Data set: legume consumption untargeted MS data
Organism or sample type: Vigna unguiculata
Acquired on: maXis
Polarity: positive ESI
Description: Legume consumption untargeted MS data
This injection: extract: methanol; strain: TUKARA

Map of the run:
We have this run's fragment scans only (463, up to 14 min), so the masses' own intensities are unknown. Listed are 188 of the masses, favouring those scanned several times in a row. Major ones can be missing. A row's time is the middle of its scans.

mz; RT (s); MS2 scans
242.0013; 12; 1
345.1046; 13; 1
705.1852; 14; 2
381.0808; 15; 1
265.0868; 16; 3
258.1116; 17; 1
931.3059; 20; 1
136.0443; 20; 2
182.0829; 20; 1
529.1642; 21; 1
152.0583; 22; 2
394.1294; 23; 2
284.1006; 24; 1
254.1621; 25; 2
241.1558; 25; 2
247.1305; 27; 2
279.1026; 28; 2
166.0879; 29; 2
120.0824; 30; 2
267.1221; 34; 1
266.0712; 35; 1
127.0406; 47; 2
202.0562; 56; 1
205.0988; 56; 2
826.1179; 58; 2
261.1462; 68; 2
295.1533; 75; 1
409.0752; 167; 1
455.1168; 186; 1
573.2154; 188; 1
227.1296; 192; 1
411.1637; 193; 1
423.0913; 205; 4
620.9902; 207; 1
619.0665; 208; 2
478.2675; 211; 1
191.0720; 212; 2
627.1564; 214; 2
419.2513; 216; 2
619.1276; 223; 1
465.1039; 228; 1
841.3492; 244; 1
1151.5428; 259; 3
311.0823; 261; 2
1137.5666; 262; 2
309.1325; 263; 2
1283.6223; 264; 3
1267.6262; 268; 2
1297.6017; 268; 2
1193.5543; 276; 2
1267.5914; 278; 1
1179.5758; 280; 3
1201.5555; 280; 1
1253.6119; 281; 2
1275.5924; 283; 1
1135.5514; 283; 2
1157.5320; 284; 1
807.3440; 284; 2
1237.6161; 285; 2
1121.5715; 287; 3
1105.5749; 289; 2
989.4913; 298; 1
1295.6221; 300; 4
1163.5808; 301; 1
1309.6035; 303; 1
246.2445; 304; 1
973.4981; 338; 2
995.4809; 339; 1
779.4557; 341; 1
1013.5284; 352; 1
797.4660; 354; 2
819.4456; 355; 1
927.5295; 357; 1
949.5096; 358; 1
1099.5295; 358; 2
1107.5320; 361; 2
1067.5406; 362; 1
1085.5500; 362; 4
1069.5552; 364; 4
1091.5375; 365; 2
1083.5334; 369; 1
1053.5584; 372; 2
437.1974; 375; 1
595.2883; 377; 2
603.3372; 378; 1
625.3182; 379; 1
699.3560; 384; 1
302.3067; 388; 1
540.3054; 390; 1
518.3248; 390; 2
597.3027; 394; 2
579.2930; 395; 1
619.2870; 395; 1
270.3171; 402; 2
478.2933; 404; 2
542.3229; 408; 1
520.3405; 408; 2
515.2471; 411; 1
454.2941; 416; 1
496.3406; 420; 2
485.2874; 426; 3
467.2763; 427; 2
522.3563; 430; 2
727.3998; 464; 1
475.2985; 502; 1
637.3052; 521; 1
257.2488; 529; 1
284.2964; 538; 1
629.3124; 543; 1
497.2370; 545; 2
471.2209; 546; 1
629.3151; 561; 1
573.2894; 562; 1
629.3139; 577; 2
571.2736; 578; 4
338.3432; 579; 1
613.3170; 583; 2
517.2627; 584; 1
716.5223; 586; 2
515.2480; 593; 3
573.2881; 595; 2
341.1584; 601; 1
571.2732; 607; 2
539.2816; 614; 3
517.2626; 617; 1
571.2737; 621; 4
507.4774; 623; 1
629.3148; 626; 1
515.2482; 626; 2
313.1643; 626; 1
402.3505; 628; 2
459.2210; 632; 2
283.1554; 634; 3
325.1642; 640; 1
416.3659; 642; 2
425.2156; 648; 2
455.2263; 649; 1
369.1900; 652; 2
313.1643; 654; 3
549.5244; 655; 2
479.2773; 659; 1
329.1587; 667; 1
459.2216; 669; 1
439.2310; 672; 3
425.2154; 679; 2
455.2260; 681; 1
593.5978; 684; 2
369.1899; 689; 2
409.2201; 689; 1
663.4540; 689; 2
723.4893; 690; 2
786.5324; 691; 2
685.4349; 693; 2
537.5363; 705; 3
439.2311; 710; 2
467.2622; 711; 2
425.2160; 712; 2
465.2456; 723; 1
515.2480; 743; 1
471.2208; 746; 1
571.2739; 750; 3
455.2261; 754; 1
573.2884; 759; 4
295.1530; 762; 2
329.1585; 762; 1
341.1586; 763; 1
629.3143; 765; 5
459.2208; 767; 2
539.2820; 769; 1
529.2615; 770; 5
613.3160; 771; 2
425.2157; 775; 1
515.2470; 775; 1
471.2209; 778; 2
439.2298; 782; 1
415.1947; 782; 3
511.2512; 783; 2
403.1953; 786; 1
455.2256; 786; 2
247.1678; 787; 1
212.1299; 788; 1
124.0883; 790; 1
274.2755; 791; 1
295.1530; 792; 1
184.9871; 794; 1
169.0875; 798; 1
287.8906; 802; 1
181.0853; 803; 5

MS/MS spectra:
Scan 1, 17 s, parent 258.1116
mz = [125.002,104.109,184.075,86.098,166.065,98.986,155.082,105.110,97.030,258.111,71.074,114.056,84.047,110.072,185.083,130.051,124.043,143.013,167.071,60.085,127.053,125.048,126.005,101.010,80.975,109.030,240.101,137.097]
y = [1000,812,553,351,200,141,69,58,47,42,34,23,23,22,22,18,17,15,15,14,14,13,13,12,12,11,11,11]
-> [M+H]+, C8H20NO6P, C[N+](C)(C)CCOP(=O)([O-])OCC(O)CO, Glycero-3-phosphocholine [level 2] The isomer LPE O-3:0 (CCCOCC(O)COP(=O)(O)OCCN) fits about as well.
Annotated peaks:
86.098 C5H12N+
98.986 H4O4P+
104.109 C5H14NO+
125.002 C2H6O4P+
166.065 C5H13NO3P+
184.075 C5H15NO4P+
258.111 precursor

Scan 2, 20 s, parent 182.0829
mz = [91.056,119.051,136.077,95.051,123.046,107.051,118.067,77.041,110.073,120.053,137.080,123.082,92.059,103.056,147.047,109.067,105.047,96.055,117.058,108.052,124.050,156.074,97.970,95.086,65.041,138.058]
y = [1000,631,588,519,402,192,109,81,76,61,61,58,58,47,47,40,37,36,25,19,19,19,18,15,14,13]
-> Neutral formula C9H11NO3 ([M+H]+); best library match Tyrosine, SMILES NC(Cc1ccc(O)cc1)C(=O)O.
Annotated peaks:
77.041 C6H5+ phenyl
91.056 C7H7+ benzyl/tropylium
95.051 C6H7O+ from *c1ccc(O)cc1
107.051 C7H7O+ hydroxybenzyl
119.051 C8H7O+
136.077 C8H10NO+ tyrosine immonium

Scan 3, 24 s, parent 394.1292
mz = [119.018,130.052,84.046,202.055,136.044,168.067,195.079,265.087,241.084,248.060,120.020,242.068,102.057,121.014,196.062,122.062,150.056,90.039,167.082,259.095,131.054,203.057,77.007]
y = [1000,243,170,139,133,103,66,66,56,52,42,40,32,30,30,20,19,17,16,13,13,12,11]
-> Likely CSCC(NC(=O)CCC(NC(=O)CCC(N)C(=O)O)C(=O)O)C(=O)O (C14H23N3O8S, [M+H]+). Confidence 0.77.
Ranked candidates for C14H23N3O8S [M+H]+:
CSCC(NC(=O)CCC(NC(=O)CCC(N)C(=O)O)C(=O)O)C(=O)O (77%)
not listed (23%)
Annotated peaks:
84.046 C4H6NO+
119.018 C4H7O2S+ from *C(CSC)C(=O)O
130.052 C5H8NO3+ from *C(=O)CCC(N)C(=O)O
136.044 C4H10NO2S+ from *NC(CSC)C(=O)O
168.067 C8H10NO3+
195.079 C9H11N2O3+
202.055 C8H12NO3S+
241.084 C10H13N2O5+
265.087 C9H17N2O5S+ from *NC(CCC(=O)NC(CSC)C(=O)O)C(=O)O

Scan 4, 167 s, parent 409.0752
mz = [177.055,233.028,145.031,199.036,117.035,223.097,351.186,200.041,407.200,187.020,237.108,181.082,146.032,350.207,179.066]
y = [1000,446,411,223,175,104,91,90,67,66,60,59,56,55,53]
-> Likely O-Feruloylgalactaric acid, COc1cc(C=CC(=O)OC(C(=O)O)C(O)C(O)C(O)C(=O)O)ccc1O (C16H18O11, [M+Na]+). Confidence 0.83.
Ranked candidates for C16H18O11 [M+Na]+:
O-Feruloylgalactaric acid, COc1cc(C=CC(=O)OC(C(=O)O)C(O)C(O)C(O)C(=O)O)ccc1O (83%)
not listed (17%)
Annotated peaks:
117.035 C8H5O+
145.031 C9H5O2+

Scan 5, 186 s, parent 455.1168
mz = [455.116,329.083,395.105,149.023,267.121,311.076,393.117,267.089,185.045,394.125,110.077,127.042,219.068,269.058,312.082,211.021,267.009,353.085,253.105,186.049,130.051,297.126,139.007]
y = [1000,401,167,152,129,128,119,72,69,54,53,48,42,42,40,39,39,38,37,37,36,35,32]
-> [M+Na]+ of C18H24O12; a weak lead is Licoagroside B, Cc1occc(=O)c1OC1OC(COC(=O)CC(C)(O)CC(=O)O)C(O)C(O)C1O or something close to it. Confidence 0.68.
Annotated peaks:
127.042 C6H7O3+
219.068 C12H11O4+
253.105 C11H18NaO5+
267.121 C12H20NaO5+
311.076 C12H16NaO8+
353.085 C14H18NaO9+
393.117 C17H22NaO9+
395.105 C18H19O10+
455.116 precursor

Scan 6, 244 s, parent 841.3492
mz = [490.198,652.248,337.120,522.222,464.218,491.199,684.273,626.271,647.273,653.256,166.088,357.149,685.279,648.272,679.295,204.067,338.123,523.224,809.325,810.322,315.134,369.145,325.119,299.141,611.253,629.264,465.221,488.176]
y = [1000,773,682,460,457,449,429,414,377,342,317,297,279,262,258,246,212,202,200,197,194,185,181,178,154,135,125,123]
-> [M+H]+ of C41H52N4O15; a weak lead is COC(=O)C1C(=O)c2c([nH]c(Cc3[nH]c(C=O)c(C)c3CCOC3OC(CO)C(O)C(O)C3O)c2C)C1c1[nH]c(CC2NC(=O)C(C(O)CO)=C2C)c(C)c1CCC(=O)O or something close to it. Confidence 0.69. Likely class: Tetrapyrroles and derivatives.
Annotated peaks:
166.088 C9H12NO2+
204.067 C11H10NO3+
810.322 C40H48N3O15+

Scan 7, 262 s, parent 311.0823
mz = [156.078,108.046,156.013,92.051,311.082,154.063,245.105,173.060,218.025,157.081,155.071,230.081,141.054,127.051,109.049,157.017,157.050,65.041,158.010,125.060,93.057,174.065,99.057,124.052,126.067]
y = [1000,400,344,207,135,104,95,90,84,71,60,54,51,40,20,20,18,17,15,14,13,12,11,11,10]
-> Likely Sulfadimethoxine, COc1cc(NS(=O)(=O)c2ccc(N)cc2)nc(OC)n1 (C12H14N4O4S, [M+H]+). Confidence 0.71.
Ranked candidates for C12H14N4O4S [M+H]+:
Sulfadimethoxine, COc1cc(NS(=O)(=O)c2ccc(N)cc2)nc(OC)n1 (71%)
sulphamoprine, COc1cc(OC)nc(NS(=O)(=O)c2ccc(N)cc2)n1 (9%)
Sulfadoxine, COc1ncnc(NS(=O)(=O)c2ccc(N)cc2)c1OC (5%)
not listed (15%)
Annotated peaks:
92.051 C6H6N+ from *c1ccc(N)cc1
108.046 C6H6NO+
154.063 C6H8N3O2+ from *Nc1cc(OC)nc(OC)n1
156.013 C6H6NO2S+ from *S(=O)(=O)c1ccc(N)cc1
156.078 C6H10N3O2+ from *Nc1cc(OC)nc(OC)n1
245.105 C12H13N4O2+
311.082 precursor

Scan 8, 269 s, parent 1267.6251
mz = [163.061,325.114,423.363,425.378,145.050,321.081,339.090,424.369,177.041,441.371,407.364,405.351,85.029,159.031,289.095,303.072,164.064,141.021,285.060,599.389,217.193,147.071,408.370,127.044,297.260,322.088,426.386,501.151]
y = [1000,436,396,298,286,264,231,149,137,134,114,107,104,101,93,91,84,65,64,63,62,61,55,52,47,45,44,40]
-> [M+H]+ of C60H98O28; a weak lead is CC1(C)CCC2(C(=O)OC3OC(CO)C(O)C(O)C3O)CCC3(C)C(=CCC4C5(C)CCC(OC6OC(CO)C(O)C(OC7OC(CO)C(O)C(O)C7O)C6OC6OC(CO)C(O)C(O)C6OC6OC(CO)C(O)C(O)C6O)C(C)(C)C5CCC43C)C2C1 or something close to it. Confidence 0.52.
Annotated peaks:
85.029 C4H5O2+
141.021 C6H5O4+
145.050 C6H9O4+
159.031 C6H7O5+
163.061 C6H11O5+
177.041 C6H9O6+
289.095 C12H17O8+
297.260 C22H33+
303.072 C12H15O9+
321.081 C19H13O5+
339.090 C19H15O6+
423.363 C30H47O+
425.378 C30H49O+

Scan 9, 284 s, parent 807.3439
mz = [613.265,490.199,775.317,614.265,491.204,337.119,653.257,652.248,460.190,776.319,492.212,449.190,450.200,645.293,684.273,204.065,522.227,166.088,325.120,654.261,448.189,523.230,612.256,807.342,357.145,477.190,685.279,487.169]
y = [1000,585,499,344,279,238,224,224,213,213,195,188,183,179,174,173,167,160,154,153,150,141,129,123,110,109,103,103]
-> [M+H]+ of C41H50N4O13; a weak lead is C=CC1=C(C)C(Cc2[nH]c(C3c4[nH]c(Cc5[nH]c(C=O)c(C)c5CCOC5OC(CO)C(O)C(O)C5O)c(C)c4C(=O)C3C(=O)OC)c(CCC(=O)O)c2C)NC1=O or something close to it. Confidence 0.61.
Annotated peaks:
166.088 C9H12NO2+
652.248 C34H38NO12+
653.257 C32H37N4O11+
654.261 C34H40NO12+
684.273 C35H42NO13+

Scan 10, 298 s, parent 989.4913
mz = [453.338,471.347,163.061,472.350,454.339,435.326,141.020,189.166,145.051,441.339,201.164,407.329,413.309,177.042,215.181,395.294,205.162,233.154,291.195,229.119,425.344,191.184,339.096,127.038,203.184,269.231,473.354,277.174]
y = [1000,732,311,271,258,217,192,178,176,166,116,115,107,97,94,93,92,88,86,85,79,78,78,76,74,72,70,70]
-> [M+H]+ of C48H76O21; a weak lead is CC1(C)CCC2(C(=O)OC3OC(CO)C(O)C(O)C3O)CCC3(C)C(=CCC4C5(C)CC(O)C(OC6OC(C(=O)O)C(O)C(O)C6OC6OC(CO)C(O)C(O)C6O)C(C)(CO)C5CCC43C)C2C1 or something close to it. Confidence 0.52.
Annotated peaks:
141.020 C6H5O4+
145.051 C6H9O4+
163.061 C6H11O5+
177.042 C6H9O6+
189.166 C14H21+
201.164 C15H21+
203.184 C15H23+
205.162 C14H21O+
215.181 C16H23+
233.154 C15H21O2+
269.231 C20H29+
339.096 C12H19O11+
395.294 C27H39O2+
413.309 C27H41O3+
425.344 C29H45O2+
435.326 C30H43O2+
441.339 C29H45O3+
453.338 C30H45O3+
471.347 C30H47O4+

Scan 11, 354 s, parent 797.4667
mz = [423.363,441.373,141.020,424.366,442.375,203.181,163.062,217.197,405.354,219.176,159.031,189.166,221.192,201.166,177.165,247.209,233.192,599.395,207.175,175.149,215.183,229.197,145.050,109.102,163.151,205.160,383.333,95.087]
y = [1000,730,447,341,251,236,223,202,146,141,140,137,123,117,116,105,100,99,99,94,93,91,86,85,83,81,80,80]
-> [M+H]+ of C42H68O14; a weak lead is Soyasaponin III, CC1(C)CC(O)C2(C)CCC3(C)C(=CCC4C5(C)CCC(OC6OC(C(=O)O)C(O)C(O)C6OC6OC(CO)C(O)C(O)C6O)C(C)(CO)C5CCC43C)C2C1 or something close to it. Confidence 0.69.
Annotated peaks:
95.087 C7H11+
109.102 C8H13+
141.020 C6H5O4+
145.050 C6H9O4+
159.031 C6H7O5+
163.062 C6H11O5+
163.151 C12H19+
175.149 C13H19+
177.165 C13H21+
189.166 C14H21+
201.166 C15H21+
203.181 C15H23+
205.160 C14H21O+
207.175 C14H23O+
215.183 C16H23+
217.197 C16H25+
219.176 C15H23O+
221.192 C15H25O+
229.197 C17H25+
233.192 C16H25O+
247.209 C17H27O+
383.333 C27H43O+
405.354 C30H45+
423.363 C30H47O+
441.373 C30H49O2+
599.395 C36H55O7+

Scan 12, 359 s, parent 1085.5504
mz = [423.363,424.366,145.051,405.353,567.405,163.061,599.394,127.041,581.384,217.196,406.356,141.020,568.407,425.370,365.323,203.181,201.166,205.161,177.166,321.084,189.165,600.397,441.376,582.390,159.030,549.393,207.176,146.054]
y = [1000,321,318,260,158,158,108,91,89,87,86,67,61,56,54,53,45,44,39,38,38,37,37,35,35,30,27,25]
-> Likely CC1=C(O)C(=O)CC(OC2CC(C)(C)CC3C4=CCC5C6(C)CCC(OC7OC(C(=O)O)C(O)C(O)C7OC7OC(CO)C(O)C(O)C7OC7OC(CO)C(O)C(O)C7O)C(C)(CO)C6CCC5(C)C4(C)CCC23C)O1 or a close isomer (C54H84O22, [M+H]+). Confidence 0.70.
Annotated peaks:
127.041 C6H7O3+
141.020 C6H5O4+
145.051 C6H9O4+
163.061 C6H11O5+
201.166 C15H21+
203.181 C15H23+
205.161 C14H21O+
217.196 C16H25+
365.323 C27H41+
405.353 C30H45+
423.363 C30H47O+
599.394 C36H55O7+

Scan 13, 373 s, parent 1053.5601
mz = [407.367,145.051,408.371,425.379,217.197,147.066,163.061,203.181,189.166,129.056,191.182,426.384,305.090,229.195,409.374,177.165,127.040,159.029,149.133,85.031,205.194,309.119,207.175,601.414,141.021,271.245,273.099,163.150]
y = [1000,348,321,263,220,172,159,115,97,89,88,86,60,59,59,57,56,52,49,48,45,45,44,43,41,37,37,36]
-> [M+H-2H2O]+ of C54H88O22; a weak lead is CC1OC(OC2C(OC3C(OC4CCC5(C)C(CCC6(C)C5CC=C5C7CC(C)(C)CC(O)C7(C)CCC56C)C4(C)C)OC(C(=O)O)C(O)C3O)OC(CO)C(O)C2OC2OC(CO)C(O)C(O)C2O)C(O)C(O)C1O or something close to it. Confidence 0.51.
Ranked candidates for C54H88O22 [M+H-2H2O]+:
CC1OC(OC2C(OC3C(OC4CCC5(C)C(CCC6(C)C5CC=C5C7CC(C)(C)CC(O)C7(C)CCC56C)C4(C)C)OC(C(=O)O)C(O)C3O)OC(CO)C(O)C2OC2OC(CO)C(O)C(O)C2O)C(O)C(O)C1O (8%)
CC1OC(OC2C(OC3C(OC4CCC5(C)C(CCC6(C)C5CC=C5C7CC(C)(C)CC(OC8OC(CO)C(O)C(O)C8O)C7(C)CCC56C)C4(C)C)OC(C(=O)O)C(O)C3O)OC(CO)C(O)C2O)C(O)C(O)C1O (5%)
not listed (87%)
Annotated peaks:
85.031 C4H5O2+
127.040 C6H7O3+
129.056 C6H9O3+
141.021 C6H5O4+
145.051 C6H9O4+
147.066 C6H11O4+
149.133 C11H17+
159.029 C6H7O5+
163.061 C6H11O5+
177.165 C13H21+
189.166 C14H21+
191.182 C14H23+
203.181 C15H23+
207.175 C14H23O+
217.197 C16H25+
229.195 C17H25+
305.090 C12H17O9+
407.367 C30H47+
425.379 C30H49O+
601.414 C36H57O7+

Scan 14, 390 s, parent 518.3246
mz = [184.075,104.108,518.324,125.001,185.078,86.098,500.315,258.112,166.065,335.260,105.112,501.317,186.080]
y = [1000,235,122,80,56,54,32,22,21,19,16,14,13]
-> LPC 18:3, C26H48NO7P, [M+H]+; lysophosphatidylcholine by its class-specific fragments.
Annotated peaks:
86.098 C5H12N+
104.108 C5H14NO+
125.001 C2H6O4P+
184.075 C5H15NO4P+
518.324 precursor

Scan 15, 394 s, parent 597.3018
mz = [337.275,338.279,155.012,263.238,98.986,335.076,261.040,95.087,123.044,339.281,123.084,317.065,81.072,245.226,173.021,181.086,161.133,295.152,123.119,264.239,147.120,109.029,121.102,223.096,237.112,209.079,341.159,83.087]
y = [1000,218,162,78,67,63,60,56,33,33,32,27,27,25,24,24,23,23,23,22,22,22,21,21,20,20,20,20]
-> Tentatively the lipid LPI 18:2 (C27H49O12P, [M+H]+). Confidence 0.66.
Annotated peaks:
95.087 C7H11+
98.986 H4O4P+
155.012 C3H8O5P+
263.238 C18H31O+
335.076 C9H20O11P+
337.275 C21H37O3+

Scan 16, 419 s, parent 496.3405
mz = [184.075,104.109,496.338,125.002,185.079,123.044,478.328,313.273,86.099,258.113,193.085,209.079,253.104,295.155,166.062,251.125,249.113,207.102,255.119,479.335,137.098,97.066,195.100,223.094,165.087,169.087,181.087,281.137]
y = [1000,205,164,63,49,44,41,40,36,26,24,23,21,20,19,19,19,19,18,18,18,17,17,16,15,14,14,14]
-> Level 3: LPC 16:0 | C24H50NO7P | [M+H]+. The spectrum gives chain length, not branching or attachment site.
Annotated peaks:
104.109 C5H14NO+
125.002 C2H6O4P+
184.075 C5H15NO4P+

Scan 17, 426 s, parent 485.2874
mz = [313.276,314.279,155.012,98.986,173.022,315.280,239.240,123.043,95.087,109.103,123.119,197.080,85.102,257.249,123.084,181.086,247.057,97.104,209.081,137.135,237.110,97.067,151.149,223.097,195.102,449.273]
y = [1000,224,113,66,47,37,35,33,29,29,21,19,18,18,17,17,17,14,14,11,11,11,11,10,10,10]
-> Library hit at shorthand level: LPG 16:0 | C22H45O9P | [M+H]+.
Annotated peaks:
109.103 C8H13+
155.012 C3H8O5P+
173.022 C3H10O6P+
239.240 C16H31O+
257.249 C16H33O2+
313.276 C19H37O3+

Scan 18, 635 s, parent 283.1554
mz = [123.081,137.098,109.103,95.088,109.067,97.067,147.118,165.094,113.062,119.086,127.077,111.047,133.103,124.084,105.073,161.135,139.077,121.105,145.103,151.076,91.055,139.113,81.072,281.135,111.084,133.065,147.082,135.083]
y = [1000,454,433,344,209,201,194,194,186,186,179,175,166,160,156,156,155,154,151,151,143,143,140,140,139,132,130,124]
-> Likely artemisinin, CC1CCC2C(C)C(=O)OC3OC4(C)CCC1C32OO4 (C15H22O5, [M+H]+). Confidence 0.71.
Ranked candidates for C15H22O5 [M+H]+:
artemisinin, CC1CCC2C(C)C(=O)OC3OC4(C)CCC1C32OO4 (71%)
CC1CCC2CC(=O)OC3(C)OC4(C)CCC1C23OO4 (5%)
CC1CCC23OOC(C)(O2)C2OC3(C1)C(C)C(=O)C2C (4%)
CC1COC2OC3(C)CCC4C(C)C(=O)CC1C24OO3 (3%)
not listed (17%)
Annotated peaks:
81.072 C6H9+
91.055 C7H7+
95.088 C7H11+
97.067 C6H9O+
105.073 C8H9+
109.067 C7H9O+
109.103 C8H13+
111.047 C6H7O2+
113.062 C6H9O2+
119.086 C9H11+
127.077 C7H11O2+
133.065 C9H9O+
133.103 C10H13+
135.083 C9H11O+
137.098 C9H13O+
139.077 C8H11O2+
139.113 C9H15O+
145.103 C11H13+
147.082 C10H11O+
147.118 C11H15+
151.076 C9H11O2+
161.135 C12H17+
165.094 C10H13O2+

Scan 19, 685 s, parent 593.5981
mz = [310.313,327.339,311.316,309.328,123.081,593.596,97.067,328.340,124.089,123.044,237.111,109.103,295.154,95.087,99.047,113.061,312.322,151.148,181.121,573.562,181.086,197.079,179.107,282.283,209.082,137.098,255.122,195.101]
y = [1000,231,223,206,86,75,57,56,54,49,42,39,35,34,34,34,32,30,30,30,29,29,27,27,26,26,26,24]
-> Likely CCCCCCCCCCCCCCCCCC(=O)NCCNC(=O)CCCCCCCCCCCCCCCCC or a close isomer (C38H76N2O2, [M+H]+). Confidence 0.71.
Annotated peaks:
97.067 C6H9O+
309.328 C20H41N2+
310.313 C20H40NO+
327.339 C20H43N2O+

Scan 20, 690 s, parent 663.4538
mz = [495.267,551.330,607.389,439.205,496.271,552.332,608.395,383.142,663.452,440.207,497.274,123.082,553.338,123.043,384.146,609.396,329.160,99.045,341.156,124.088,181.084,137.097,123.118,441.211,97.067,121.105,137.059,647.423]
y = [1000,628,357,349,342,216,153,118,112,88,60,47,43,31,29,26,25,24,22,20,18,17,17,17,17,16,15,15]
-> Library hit: Tris(2,4-di-tert-butylphenyl)phosphate; C42H63O4P; [M+H]+; CC(C)(C)c1ccc(OP(=O)(Oc2ccc(C(C)(C)C)cc2C(C)(C)C)Oc2ccc(C(C)(C)C)cc2C(C)(C)C)c(C(C)(C)C)c1.
Annotated peaks:
383.142 C22H24O4P+
439.205 C26H32O4P+
495.267 C30H40O4P+
551.330 C34H48O4P+

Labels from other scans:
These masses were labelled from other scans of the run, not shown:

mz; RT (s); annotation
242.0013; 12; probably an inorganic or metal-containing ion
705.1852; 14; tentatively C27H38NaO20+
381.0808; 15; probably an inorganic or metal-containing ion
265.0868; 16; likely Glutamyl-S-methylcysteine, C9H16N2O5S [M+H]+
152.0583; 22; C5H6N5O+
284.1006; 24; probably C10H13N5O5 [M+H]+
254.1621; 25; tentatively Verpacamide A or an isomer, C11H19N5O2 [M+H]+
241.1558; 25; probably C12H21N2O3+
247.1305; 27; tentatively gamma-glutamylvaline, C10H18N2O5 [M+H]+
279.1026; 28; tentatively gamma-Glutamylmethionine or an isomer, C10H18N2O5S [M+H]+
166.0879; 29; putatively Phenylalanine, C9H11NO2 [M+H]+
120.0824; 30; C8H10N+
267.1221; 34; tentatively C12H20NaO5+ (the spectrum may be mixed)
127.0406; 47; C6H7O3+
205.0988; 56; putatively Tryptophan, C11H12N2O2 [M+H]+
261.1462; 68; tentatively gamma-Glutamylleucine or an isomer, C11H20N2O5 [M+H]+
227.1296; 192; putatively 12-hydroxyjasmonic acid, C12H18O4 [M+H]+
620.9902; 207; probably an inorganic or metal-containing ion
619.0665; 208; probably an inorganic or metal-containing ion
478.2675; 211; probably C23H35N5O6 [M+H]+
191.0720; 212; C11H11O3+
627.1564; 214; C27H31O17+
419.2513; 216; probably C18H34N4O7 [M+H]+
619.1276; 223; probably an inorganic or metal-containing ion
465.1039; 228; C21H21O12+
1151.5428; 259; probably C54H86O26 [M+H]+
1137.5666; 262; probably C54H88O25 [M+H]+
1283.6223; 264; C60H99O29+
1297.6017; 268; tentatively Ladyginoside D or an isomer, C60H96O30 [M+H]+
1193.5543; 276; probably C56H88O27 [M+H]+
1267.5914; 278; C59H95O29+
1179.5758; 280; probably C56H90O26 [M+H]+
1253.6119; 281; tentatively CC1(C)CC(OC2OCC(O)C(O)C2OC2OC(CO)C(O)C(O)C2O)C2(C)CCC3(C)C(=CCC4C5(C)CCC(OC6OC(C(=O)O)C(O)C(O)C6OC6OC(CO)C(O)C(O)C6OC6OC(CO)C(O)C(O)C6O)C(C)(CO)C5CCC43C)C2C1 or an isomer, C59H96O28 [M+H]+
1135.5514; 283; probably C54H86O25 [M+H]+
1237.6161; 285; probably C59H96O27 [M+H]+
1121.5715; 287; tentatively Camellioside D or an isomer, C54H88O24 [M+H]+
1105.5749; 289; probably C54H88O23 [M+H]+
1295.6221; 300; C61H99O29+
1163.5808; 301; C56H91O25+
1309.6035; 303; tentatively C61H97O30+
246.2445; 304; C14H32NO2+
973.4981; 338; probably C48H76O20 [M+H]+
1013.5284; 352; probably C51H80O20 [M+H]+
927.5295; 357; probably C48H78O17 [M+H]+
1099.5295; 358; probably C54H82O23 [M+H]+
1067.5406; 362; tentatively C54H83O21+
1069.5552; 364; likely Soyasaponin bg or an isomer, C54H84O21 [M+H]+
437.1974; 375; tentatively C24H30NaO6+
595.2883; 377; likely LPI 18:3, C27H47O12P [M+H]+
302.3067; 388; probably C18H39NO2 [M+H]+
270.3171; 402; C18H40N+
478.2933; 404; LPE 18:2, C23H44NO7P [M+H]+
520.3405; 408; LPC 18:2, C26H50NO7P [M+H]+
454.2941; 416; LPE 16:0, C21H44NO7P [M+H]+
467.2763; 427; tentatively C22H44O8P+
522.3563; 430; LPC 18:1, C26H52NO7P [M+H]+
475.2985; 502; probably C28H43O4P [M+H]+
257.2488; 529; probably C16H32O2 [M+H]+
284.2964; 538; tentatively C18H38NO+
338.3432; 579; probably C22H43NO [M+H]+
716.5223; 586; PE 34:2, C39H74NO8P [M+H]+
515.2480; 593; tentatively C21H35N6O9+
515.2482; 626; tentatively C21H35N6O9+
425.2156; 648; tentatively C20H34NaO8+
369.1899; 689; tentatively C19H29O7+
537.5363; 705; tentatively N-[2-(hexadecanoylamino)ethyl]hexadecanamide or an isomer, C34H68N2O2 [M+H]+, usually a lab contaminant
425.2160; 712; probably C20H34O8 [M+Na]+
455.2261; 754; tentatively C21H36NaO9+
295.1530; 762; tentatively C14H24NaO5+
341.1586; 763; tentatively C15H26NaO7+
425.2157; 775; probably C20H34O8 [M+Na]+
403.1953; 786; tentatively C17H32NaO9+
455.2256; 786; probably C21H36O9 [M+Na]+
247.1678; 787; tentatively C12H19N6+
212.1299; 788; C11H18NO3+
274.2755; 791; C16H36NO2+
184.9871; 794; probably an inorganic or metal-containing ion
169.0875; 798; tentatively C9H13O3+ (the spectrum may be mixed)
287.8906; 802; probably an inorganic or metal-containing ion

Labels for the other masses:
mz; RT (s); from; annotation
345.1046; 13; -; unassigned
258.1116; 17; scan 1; putatively Glycero-3-phosphocholine or an isomer, C8H20NO6P [M+H]+
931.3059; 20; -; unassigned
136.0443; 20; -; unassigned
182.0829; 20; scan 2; putatively Tyrosine, C9H11NO3 [M+H]+
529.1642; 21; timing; probably [2M+H]+ of the molecule that gives 265.0868 (likely Glutamyl-S-methylcysteine)
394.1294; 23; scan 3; likely CSCC(NC(=O)CCC(NC(=O)CCC(N)C(=O)O)C(=O)O)C(=O)O, C14H23N3O8S [M+H]+
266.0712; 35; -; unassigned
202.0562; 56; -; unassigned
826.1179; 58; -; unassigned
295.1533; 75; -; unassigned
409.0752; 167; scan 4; likely O-Feruloylgalactaric acid, C16H18O11 [M+Na]+
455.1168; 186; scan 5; tentatively Licoagroside B or an isomer, C18H24O12 [M+Na]+
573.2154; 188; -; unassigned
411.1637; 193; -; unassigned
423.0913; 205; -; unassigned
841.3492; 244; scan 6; tentatively COC(=O)C1C(=O)c2c([nH]c(Cc3[nH]c(C=O)c(C)c3CCOC3OC(CO)C(O)C(O)C3O)c2C)C1c1[nH]c(CC2NC(=O)C(C(O)CO)=C2C)c(C)c1CCC(=O)O or an isomer, C41H52N4O15 [M+H]+
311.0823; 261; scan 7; likely Sulfadimethoxine, C12H14N4O4S [M+H]+, often an added standard
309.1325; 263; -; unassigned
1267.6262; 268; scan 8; tentatively CC1(C)CCC2(C(=O)OC3OC(CO)C(O)C(O)C3O)CCC3(C)C(=CCC4C5(C)CCC(OC6OC(CO)C(O)C(OC7OC(CO)C(O)C(O)C7O)C6OC6OC(CO)C(O)C(O)C6OC6OC(CO)C(O)C(O)C6O)C(C)(C)C5CCC43C)C2C1 or an isomer, C60H98O28 [M+H]+
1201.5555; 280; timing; probably [M+Na]+ of the molecule that gives 1179.5758 (C56H90O26)
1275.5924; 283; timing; probably [M+Na]+ of the molecule that gives 1253.6119 (C59H96O28)
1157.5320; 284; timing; probably [M+Na]+ of the molecule that gives 1135.5514 (C54H86O25)
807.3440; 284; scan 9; tentatively C=CC1=C(C)C(Cc2[nH]c(C3c4[nH]c(Cc5[nH]c(C=O)c(C)c5CCOC5OC(CO)C(O)C(O)C5O)c(C)c4C(=O)C3C(=O)OC)c(CCC(=O)O)c2C)NC1=O or an isomer, C41H50N4O13 [M+H]+
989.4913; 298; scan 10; tentatively CC1(C)CCC2(C(=O)OC3OC(CO)C(O)C(O)C3O)CCC3(C)C(=CCC4C5(C)CC(O)C(OC6OC(C(=O)O)C(O)C(O)C6OC6OC(CO)C(O)C(O)C6O)C(C)(CO)C5CCC43C)C2C1 or an isomer, C48H76O21 [M+H]+
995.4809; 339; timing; probably [M+Na]+ of the molecule that gives 973.4981 (C48H76O20)
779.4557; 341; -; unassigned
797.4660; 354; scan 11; tentatively Soyasaponin III or an isomer, C42H68O14 [M+H]+
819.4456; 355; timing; probably [M+Na]+ of the molecule that gives 797.4660 (tentatively Soyasaponin III or an isomer)
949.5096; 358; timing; probably [M+Na]+ of the molecule that gives 927.5295 (C48H78O17)
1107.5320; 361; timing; probably [M+Na]+ of the molecule that gives 1085.5500 (C54H84O22)
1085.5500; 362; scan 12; likely CC1=C(O)C(=O)CC(OC2CC(C)(C)CC3C4=CCC5C6(C)CCC(OC7OC(C(=O)O)C(O)C(O)C7OC7OC(CO)C(O)C(O)C7OC7OC(CO)C(O)C(O)C7O)C(C)(CO)C6CCC5(C)C4(C)CCC23C)O1 or an isomer, C54H84O22 [M+H]+
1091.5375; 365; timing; probably [M+Na]+ of the molecule that gives 1069.5552 (likely Soyasaponin bg or an isomer)
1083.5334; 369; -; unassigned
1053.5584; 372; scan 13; tentatively CC1OC(OC2C(OC3C(OC4CCC5(C)C(CCC6(C)C5CC=C5C7CC(C)(C)CC(O)C7(C)CCC56C)C4(C)C)OC(C(=O)O)C(O)C3O)OC(CO)C(O)C2OC2OC(CO)C(O)C(O)C2O)C(O)C(O)C1O or an isomer, C54H88O22 [M+H-2H2O]+
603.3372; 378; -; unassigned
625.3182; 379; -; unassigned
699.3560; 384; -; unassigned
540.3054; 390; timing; probably [M+Na]+ of the molecule that gives 518.3248 (LPC 18:3)
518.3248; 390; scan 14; LPC 18:3, C26H48NO7P [M+H]+
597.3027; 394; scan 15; tentatively LPI 18:2, C27H49O12P [M+H]+
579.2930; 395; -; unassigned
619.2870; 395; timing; probably [M+Na]+ of the molecule that gives 597.3027 (tentatively LPI 18:2)
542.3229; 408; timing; probably [M+Na]+ of the molecule that gives 520.3405 (LPC 18:2)
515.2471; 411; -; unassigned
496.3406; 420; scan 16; LPC 16:0, C24H50NO7P [M+H]+
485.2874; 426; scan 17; putatively LPG 16:0, C22H45O9P [M+H]+
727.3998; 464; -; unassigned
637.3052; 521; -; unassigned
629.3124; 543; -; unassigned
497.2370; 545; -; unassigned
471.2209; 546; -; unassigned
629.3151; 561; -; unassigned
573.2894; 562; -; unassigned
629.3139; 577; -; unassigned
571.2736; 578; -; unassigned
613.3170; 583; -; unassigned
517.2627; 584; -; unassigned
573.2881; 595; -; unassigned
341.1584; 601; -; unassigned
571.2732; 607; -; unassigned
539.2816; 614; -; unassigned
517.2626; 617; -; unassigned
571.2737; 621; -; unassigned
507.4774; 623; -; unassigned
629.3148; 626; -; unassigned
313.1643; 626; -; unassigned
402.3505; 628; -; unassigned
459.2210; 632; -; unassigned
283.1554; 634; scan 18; likely artemisinin, C15H22O5 [M+H]+
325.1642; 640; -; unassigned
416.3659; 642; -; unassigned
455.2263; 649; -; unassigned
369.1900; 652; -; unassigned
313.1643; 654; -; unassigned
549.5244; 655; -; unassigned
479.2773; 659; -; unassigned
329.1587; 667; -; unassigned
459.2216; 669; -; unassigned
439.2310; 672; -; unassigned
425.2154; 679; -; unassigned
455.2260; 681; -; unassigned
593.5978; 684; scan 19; likely CCCCCCCCCCCCCCCCCC(=O)NCCNC(=O)CCCCCCCCCCCCCCCCC or an isomer, C38H76N2O2 [M+H]+, usually a lab contaminant
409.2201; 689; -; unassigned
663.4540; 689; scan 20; putatively Tris(2,4-di-tert-butylphenyl)phosphate, C42H63O4P [M+H]+, usually a lab contaminant
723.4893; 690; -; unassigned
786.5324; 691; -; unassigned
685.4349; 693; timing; probably [M+Na]+ of the molecule that gives 663.4540 (putatively Tris(2,4-di-tert-butylphenyl)phosphate), usually a lab contaminant
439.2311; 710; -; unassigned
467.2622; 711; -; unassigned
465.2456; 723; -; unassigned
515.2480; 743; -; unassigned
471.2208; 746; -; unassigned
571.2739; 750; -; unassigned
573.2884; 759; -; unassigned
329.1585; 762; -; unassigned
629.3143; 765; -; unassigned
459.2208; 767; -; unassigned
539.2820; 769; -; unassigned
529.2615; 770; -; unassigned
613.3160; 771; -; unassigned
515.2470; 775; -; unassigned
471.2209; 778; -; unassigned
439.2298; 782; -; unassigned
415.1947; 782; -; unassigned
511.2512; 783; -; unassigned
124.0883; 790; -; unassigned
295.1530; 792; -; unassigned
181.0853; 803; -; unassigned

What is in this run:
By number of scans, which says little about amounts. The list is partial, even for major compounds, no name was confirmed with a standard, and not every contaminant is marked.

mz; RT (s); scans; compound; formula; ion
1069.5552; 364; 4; likely Soyasaponin bg or an isomer; C54H84O21; [M+H]+
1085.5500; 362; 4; likely CC1=C(O)C(=O)CC(OC2CC(C)(C)CC3C4=CCC5C6(C)CCC(OC7OC(C(=O)O)C(O)C(O)C7OC7OC(CO)C(O)C(O)C7OC7OC(CO)C(O)C(O)C7O)C(C)(CO)C6CCC5(C)C4(C)CCC23C)O1 or an isomer; C54H84O22; [M+H]+
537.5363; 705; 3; tentatively N-[2-(hexadecanoylamino)ethyl]hexadecanamide or an isomer, usually a lab contaminant; C34H68N2O2; [M+H]+
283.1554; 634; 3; likely artemisinin; C15H22O5; [M+H]+
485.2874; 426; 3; putatively LPG 16:0; C22H45O9P; [M+H]+
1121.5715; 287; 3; tentatively Camellioside D or an isomer; C54H88O24; [M+H]+
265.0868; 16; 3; likely Glutamyl-S-methylcysteine; C9H16N2O5S; [M+H]+
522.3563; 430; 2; LPC 18:1; C26H52NO7P; [M+H]+
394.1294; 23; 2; likely CSCC(NC(=O)CCC(NC(=O)CCC(N)C(=O)O)C(=O)O)C(=O)O; C14H23N3O8S; [M+H]+
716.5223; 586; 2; PE 34:2; C39H74NO8P; [M+H]+
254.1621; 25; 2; tentatively Verpacamide A or an isomer; C11H19N5O2; [M+H]+
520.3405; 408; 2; LPC 18:2; C26H50NO7P; [M+H]+
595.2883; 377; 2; likely LPI 18:3; C27H47O12P; [M+H]+
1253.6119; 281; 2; tentatively CC1(C)CC(OC2OCC(O)C(O)C2OC2OC(CO)C(O)C(O)C2O)C2(C)CCC3(C)C(=CCC4C5(C)CCC(OC6OC(C(=O)O)C(O)C(O)C6OC6OC(CO)C(O)C(O)C6OC6OC(CO)C(O)C(O)C6O)C(C)(CO)C5CCC43C)C2C1 or an isomer; C59H96O28; [M+H]+
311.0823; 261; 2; likely Sulfadimethoxine, often an added standard; C12H14N4O4S; [M+H]+
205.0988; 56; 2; putatively Tryptophan; C11H12N2O2; [M+H]+
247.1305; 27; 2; tentatively gamma-glutamylvaline; C10H18N2O5; [M+H]+
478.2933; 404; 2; LPE 18:2; C23H44NO7P; [M+H]+
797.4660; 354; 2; tentatively Soyasaponin III or an isomer; C42H68O14; [M+H]+
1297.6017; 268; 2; tentatively Ladyginoside D or an isomer; C60H96O30; [M+H]+
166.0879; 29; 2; putatively Phenylalanine; C9H11NO2; [M+H]+
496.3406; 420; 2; LPC 16:0; C24H50NO7P; [M+H]+
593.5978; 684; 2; likely CCCCCCCCCCCCCCCCCC(=O)NCCNC(=O)CCCCCCCCCCCCCCCCC or an isomer, usually a lab contaminant; C38H76N2O2; [M+H]+
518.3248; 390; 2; LPC 18:3; C26H48NO7P; [M+H]+
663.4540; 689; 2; putatively Tris(2,4-di-tert-butylphenyl)phosphate, usually a lab contaminant; C42H63O4P; [M+H]+
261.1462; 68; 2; tentatively gamma-Glutamylleucine or an isomer; C11H20N2O5; [M+H]+
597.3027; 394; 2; tentatively LPI 18:2; C27H49O12P; [M+H]+
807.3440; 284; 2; tentatively C=CC1=C(C)C(Cc2[nH]c(C3c4[nH]c(Cc5[nH]c(C=O)c(C)c5CCOC5OC(CO)C(O)C(O)C5O)c(C)c4C(=O)C3C(=O)OC)c(CCC(=O)O)c2C)NC1=O or an isomer; C41H50N4O13; [M+H]+
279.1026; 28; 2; tentatively gamma-Glutamylmethionine or an isomer; C10H18N2O5S; [M+H]+
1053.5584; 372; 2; tentatively CC1OC(OC2C(OC3C(OC4CCC5(C)C(CCC6(C)C5CC=C5C7CC(C)(C)CC(O)C7(C)CCC56C)C4(C)C)OC(C(=O)O)C(O)C3O)OC(CO)C(O)C2OC2OC(CO)C(O)C(O)C2O)C(O)C(O)C1O or an isomer; C54H88O22; [M+H-2H2O]+
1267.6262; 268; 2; tentatively CC1(C)CCC2(C(=O)OC3OC(CO)C(O)C(O)C3O)CCC3(C)C(=CCC4C5(C)CCC(OC6OC(CO)C(O)C(OC7OC(CO)C(O)C(O)C7O)C6OC6OC(CO)C(O)C(O)C6OC6OC(CO)C(O)C(O)C6O)C(C)(C)C5CCC43C)C2C1 or an isomer; C60H98O28; [M+H]+
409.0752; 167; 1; likely O-Feruloylgalactaric acid; C16H18O11; [M+Na]+
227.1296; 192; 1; putatively 12-hydroxyjasmonic acid; C12H18O4; [M+H]+
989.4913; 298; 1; tentatively CC1(C)CCC2(C(=O)OC3OC(CO)C(O)C(O)C3O)CCC3(C)C(=CCC4C5(C)CC(O)C(OC6OC(C(=O)O)C(O)C(O)C6OC6OC(CO)C(O)C(O)C6O)C(C)(CO)C5CCC43C)C2C1 or an isomer; C48H76O21; [M+H]+
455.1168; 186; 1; tentatively Licoagroside B or an isomer; C18H24O12; [M+Na]+
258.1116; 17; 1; putatively Glycero-3-phosphocholine or an isomer; C8H20NO6P; [M+H]+
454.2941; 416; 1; LPE 16:0; C21H44NO7P; [M+H]+
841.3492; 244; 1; tentatively COC(=O)C1C(=O)c2c([nH]c(Cc3[nH]c(C=O)c(C)c3CCOC3OC(CO)C(O)C(O)C3O)c2C)C1c1[nH]c(CC2NC(=O)C(C(O)CO)=C2C)c(C)c1CCC(=O)O or an isomer; C41H52N4O15; [M+H]+
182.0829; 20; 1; putatively Tyrosine; C9H11NO3; [M+H]+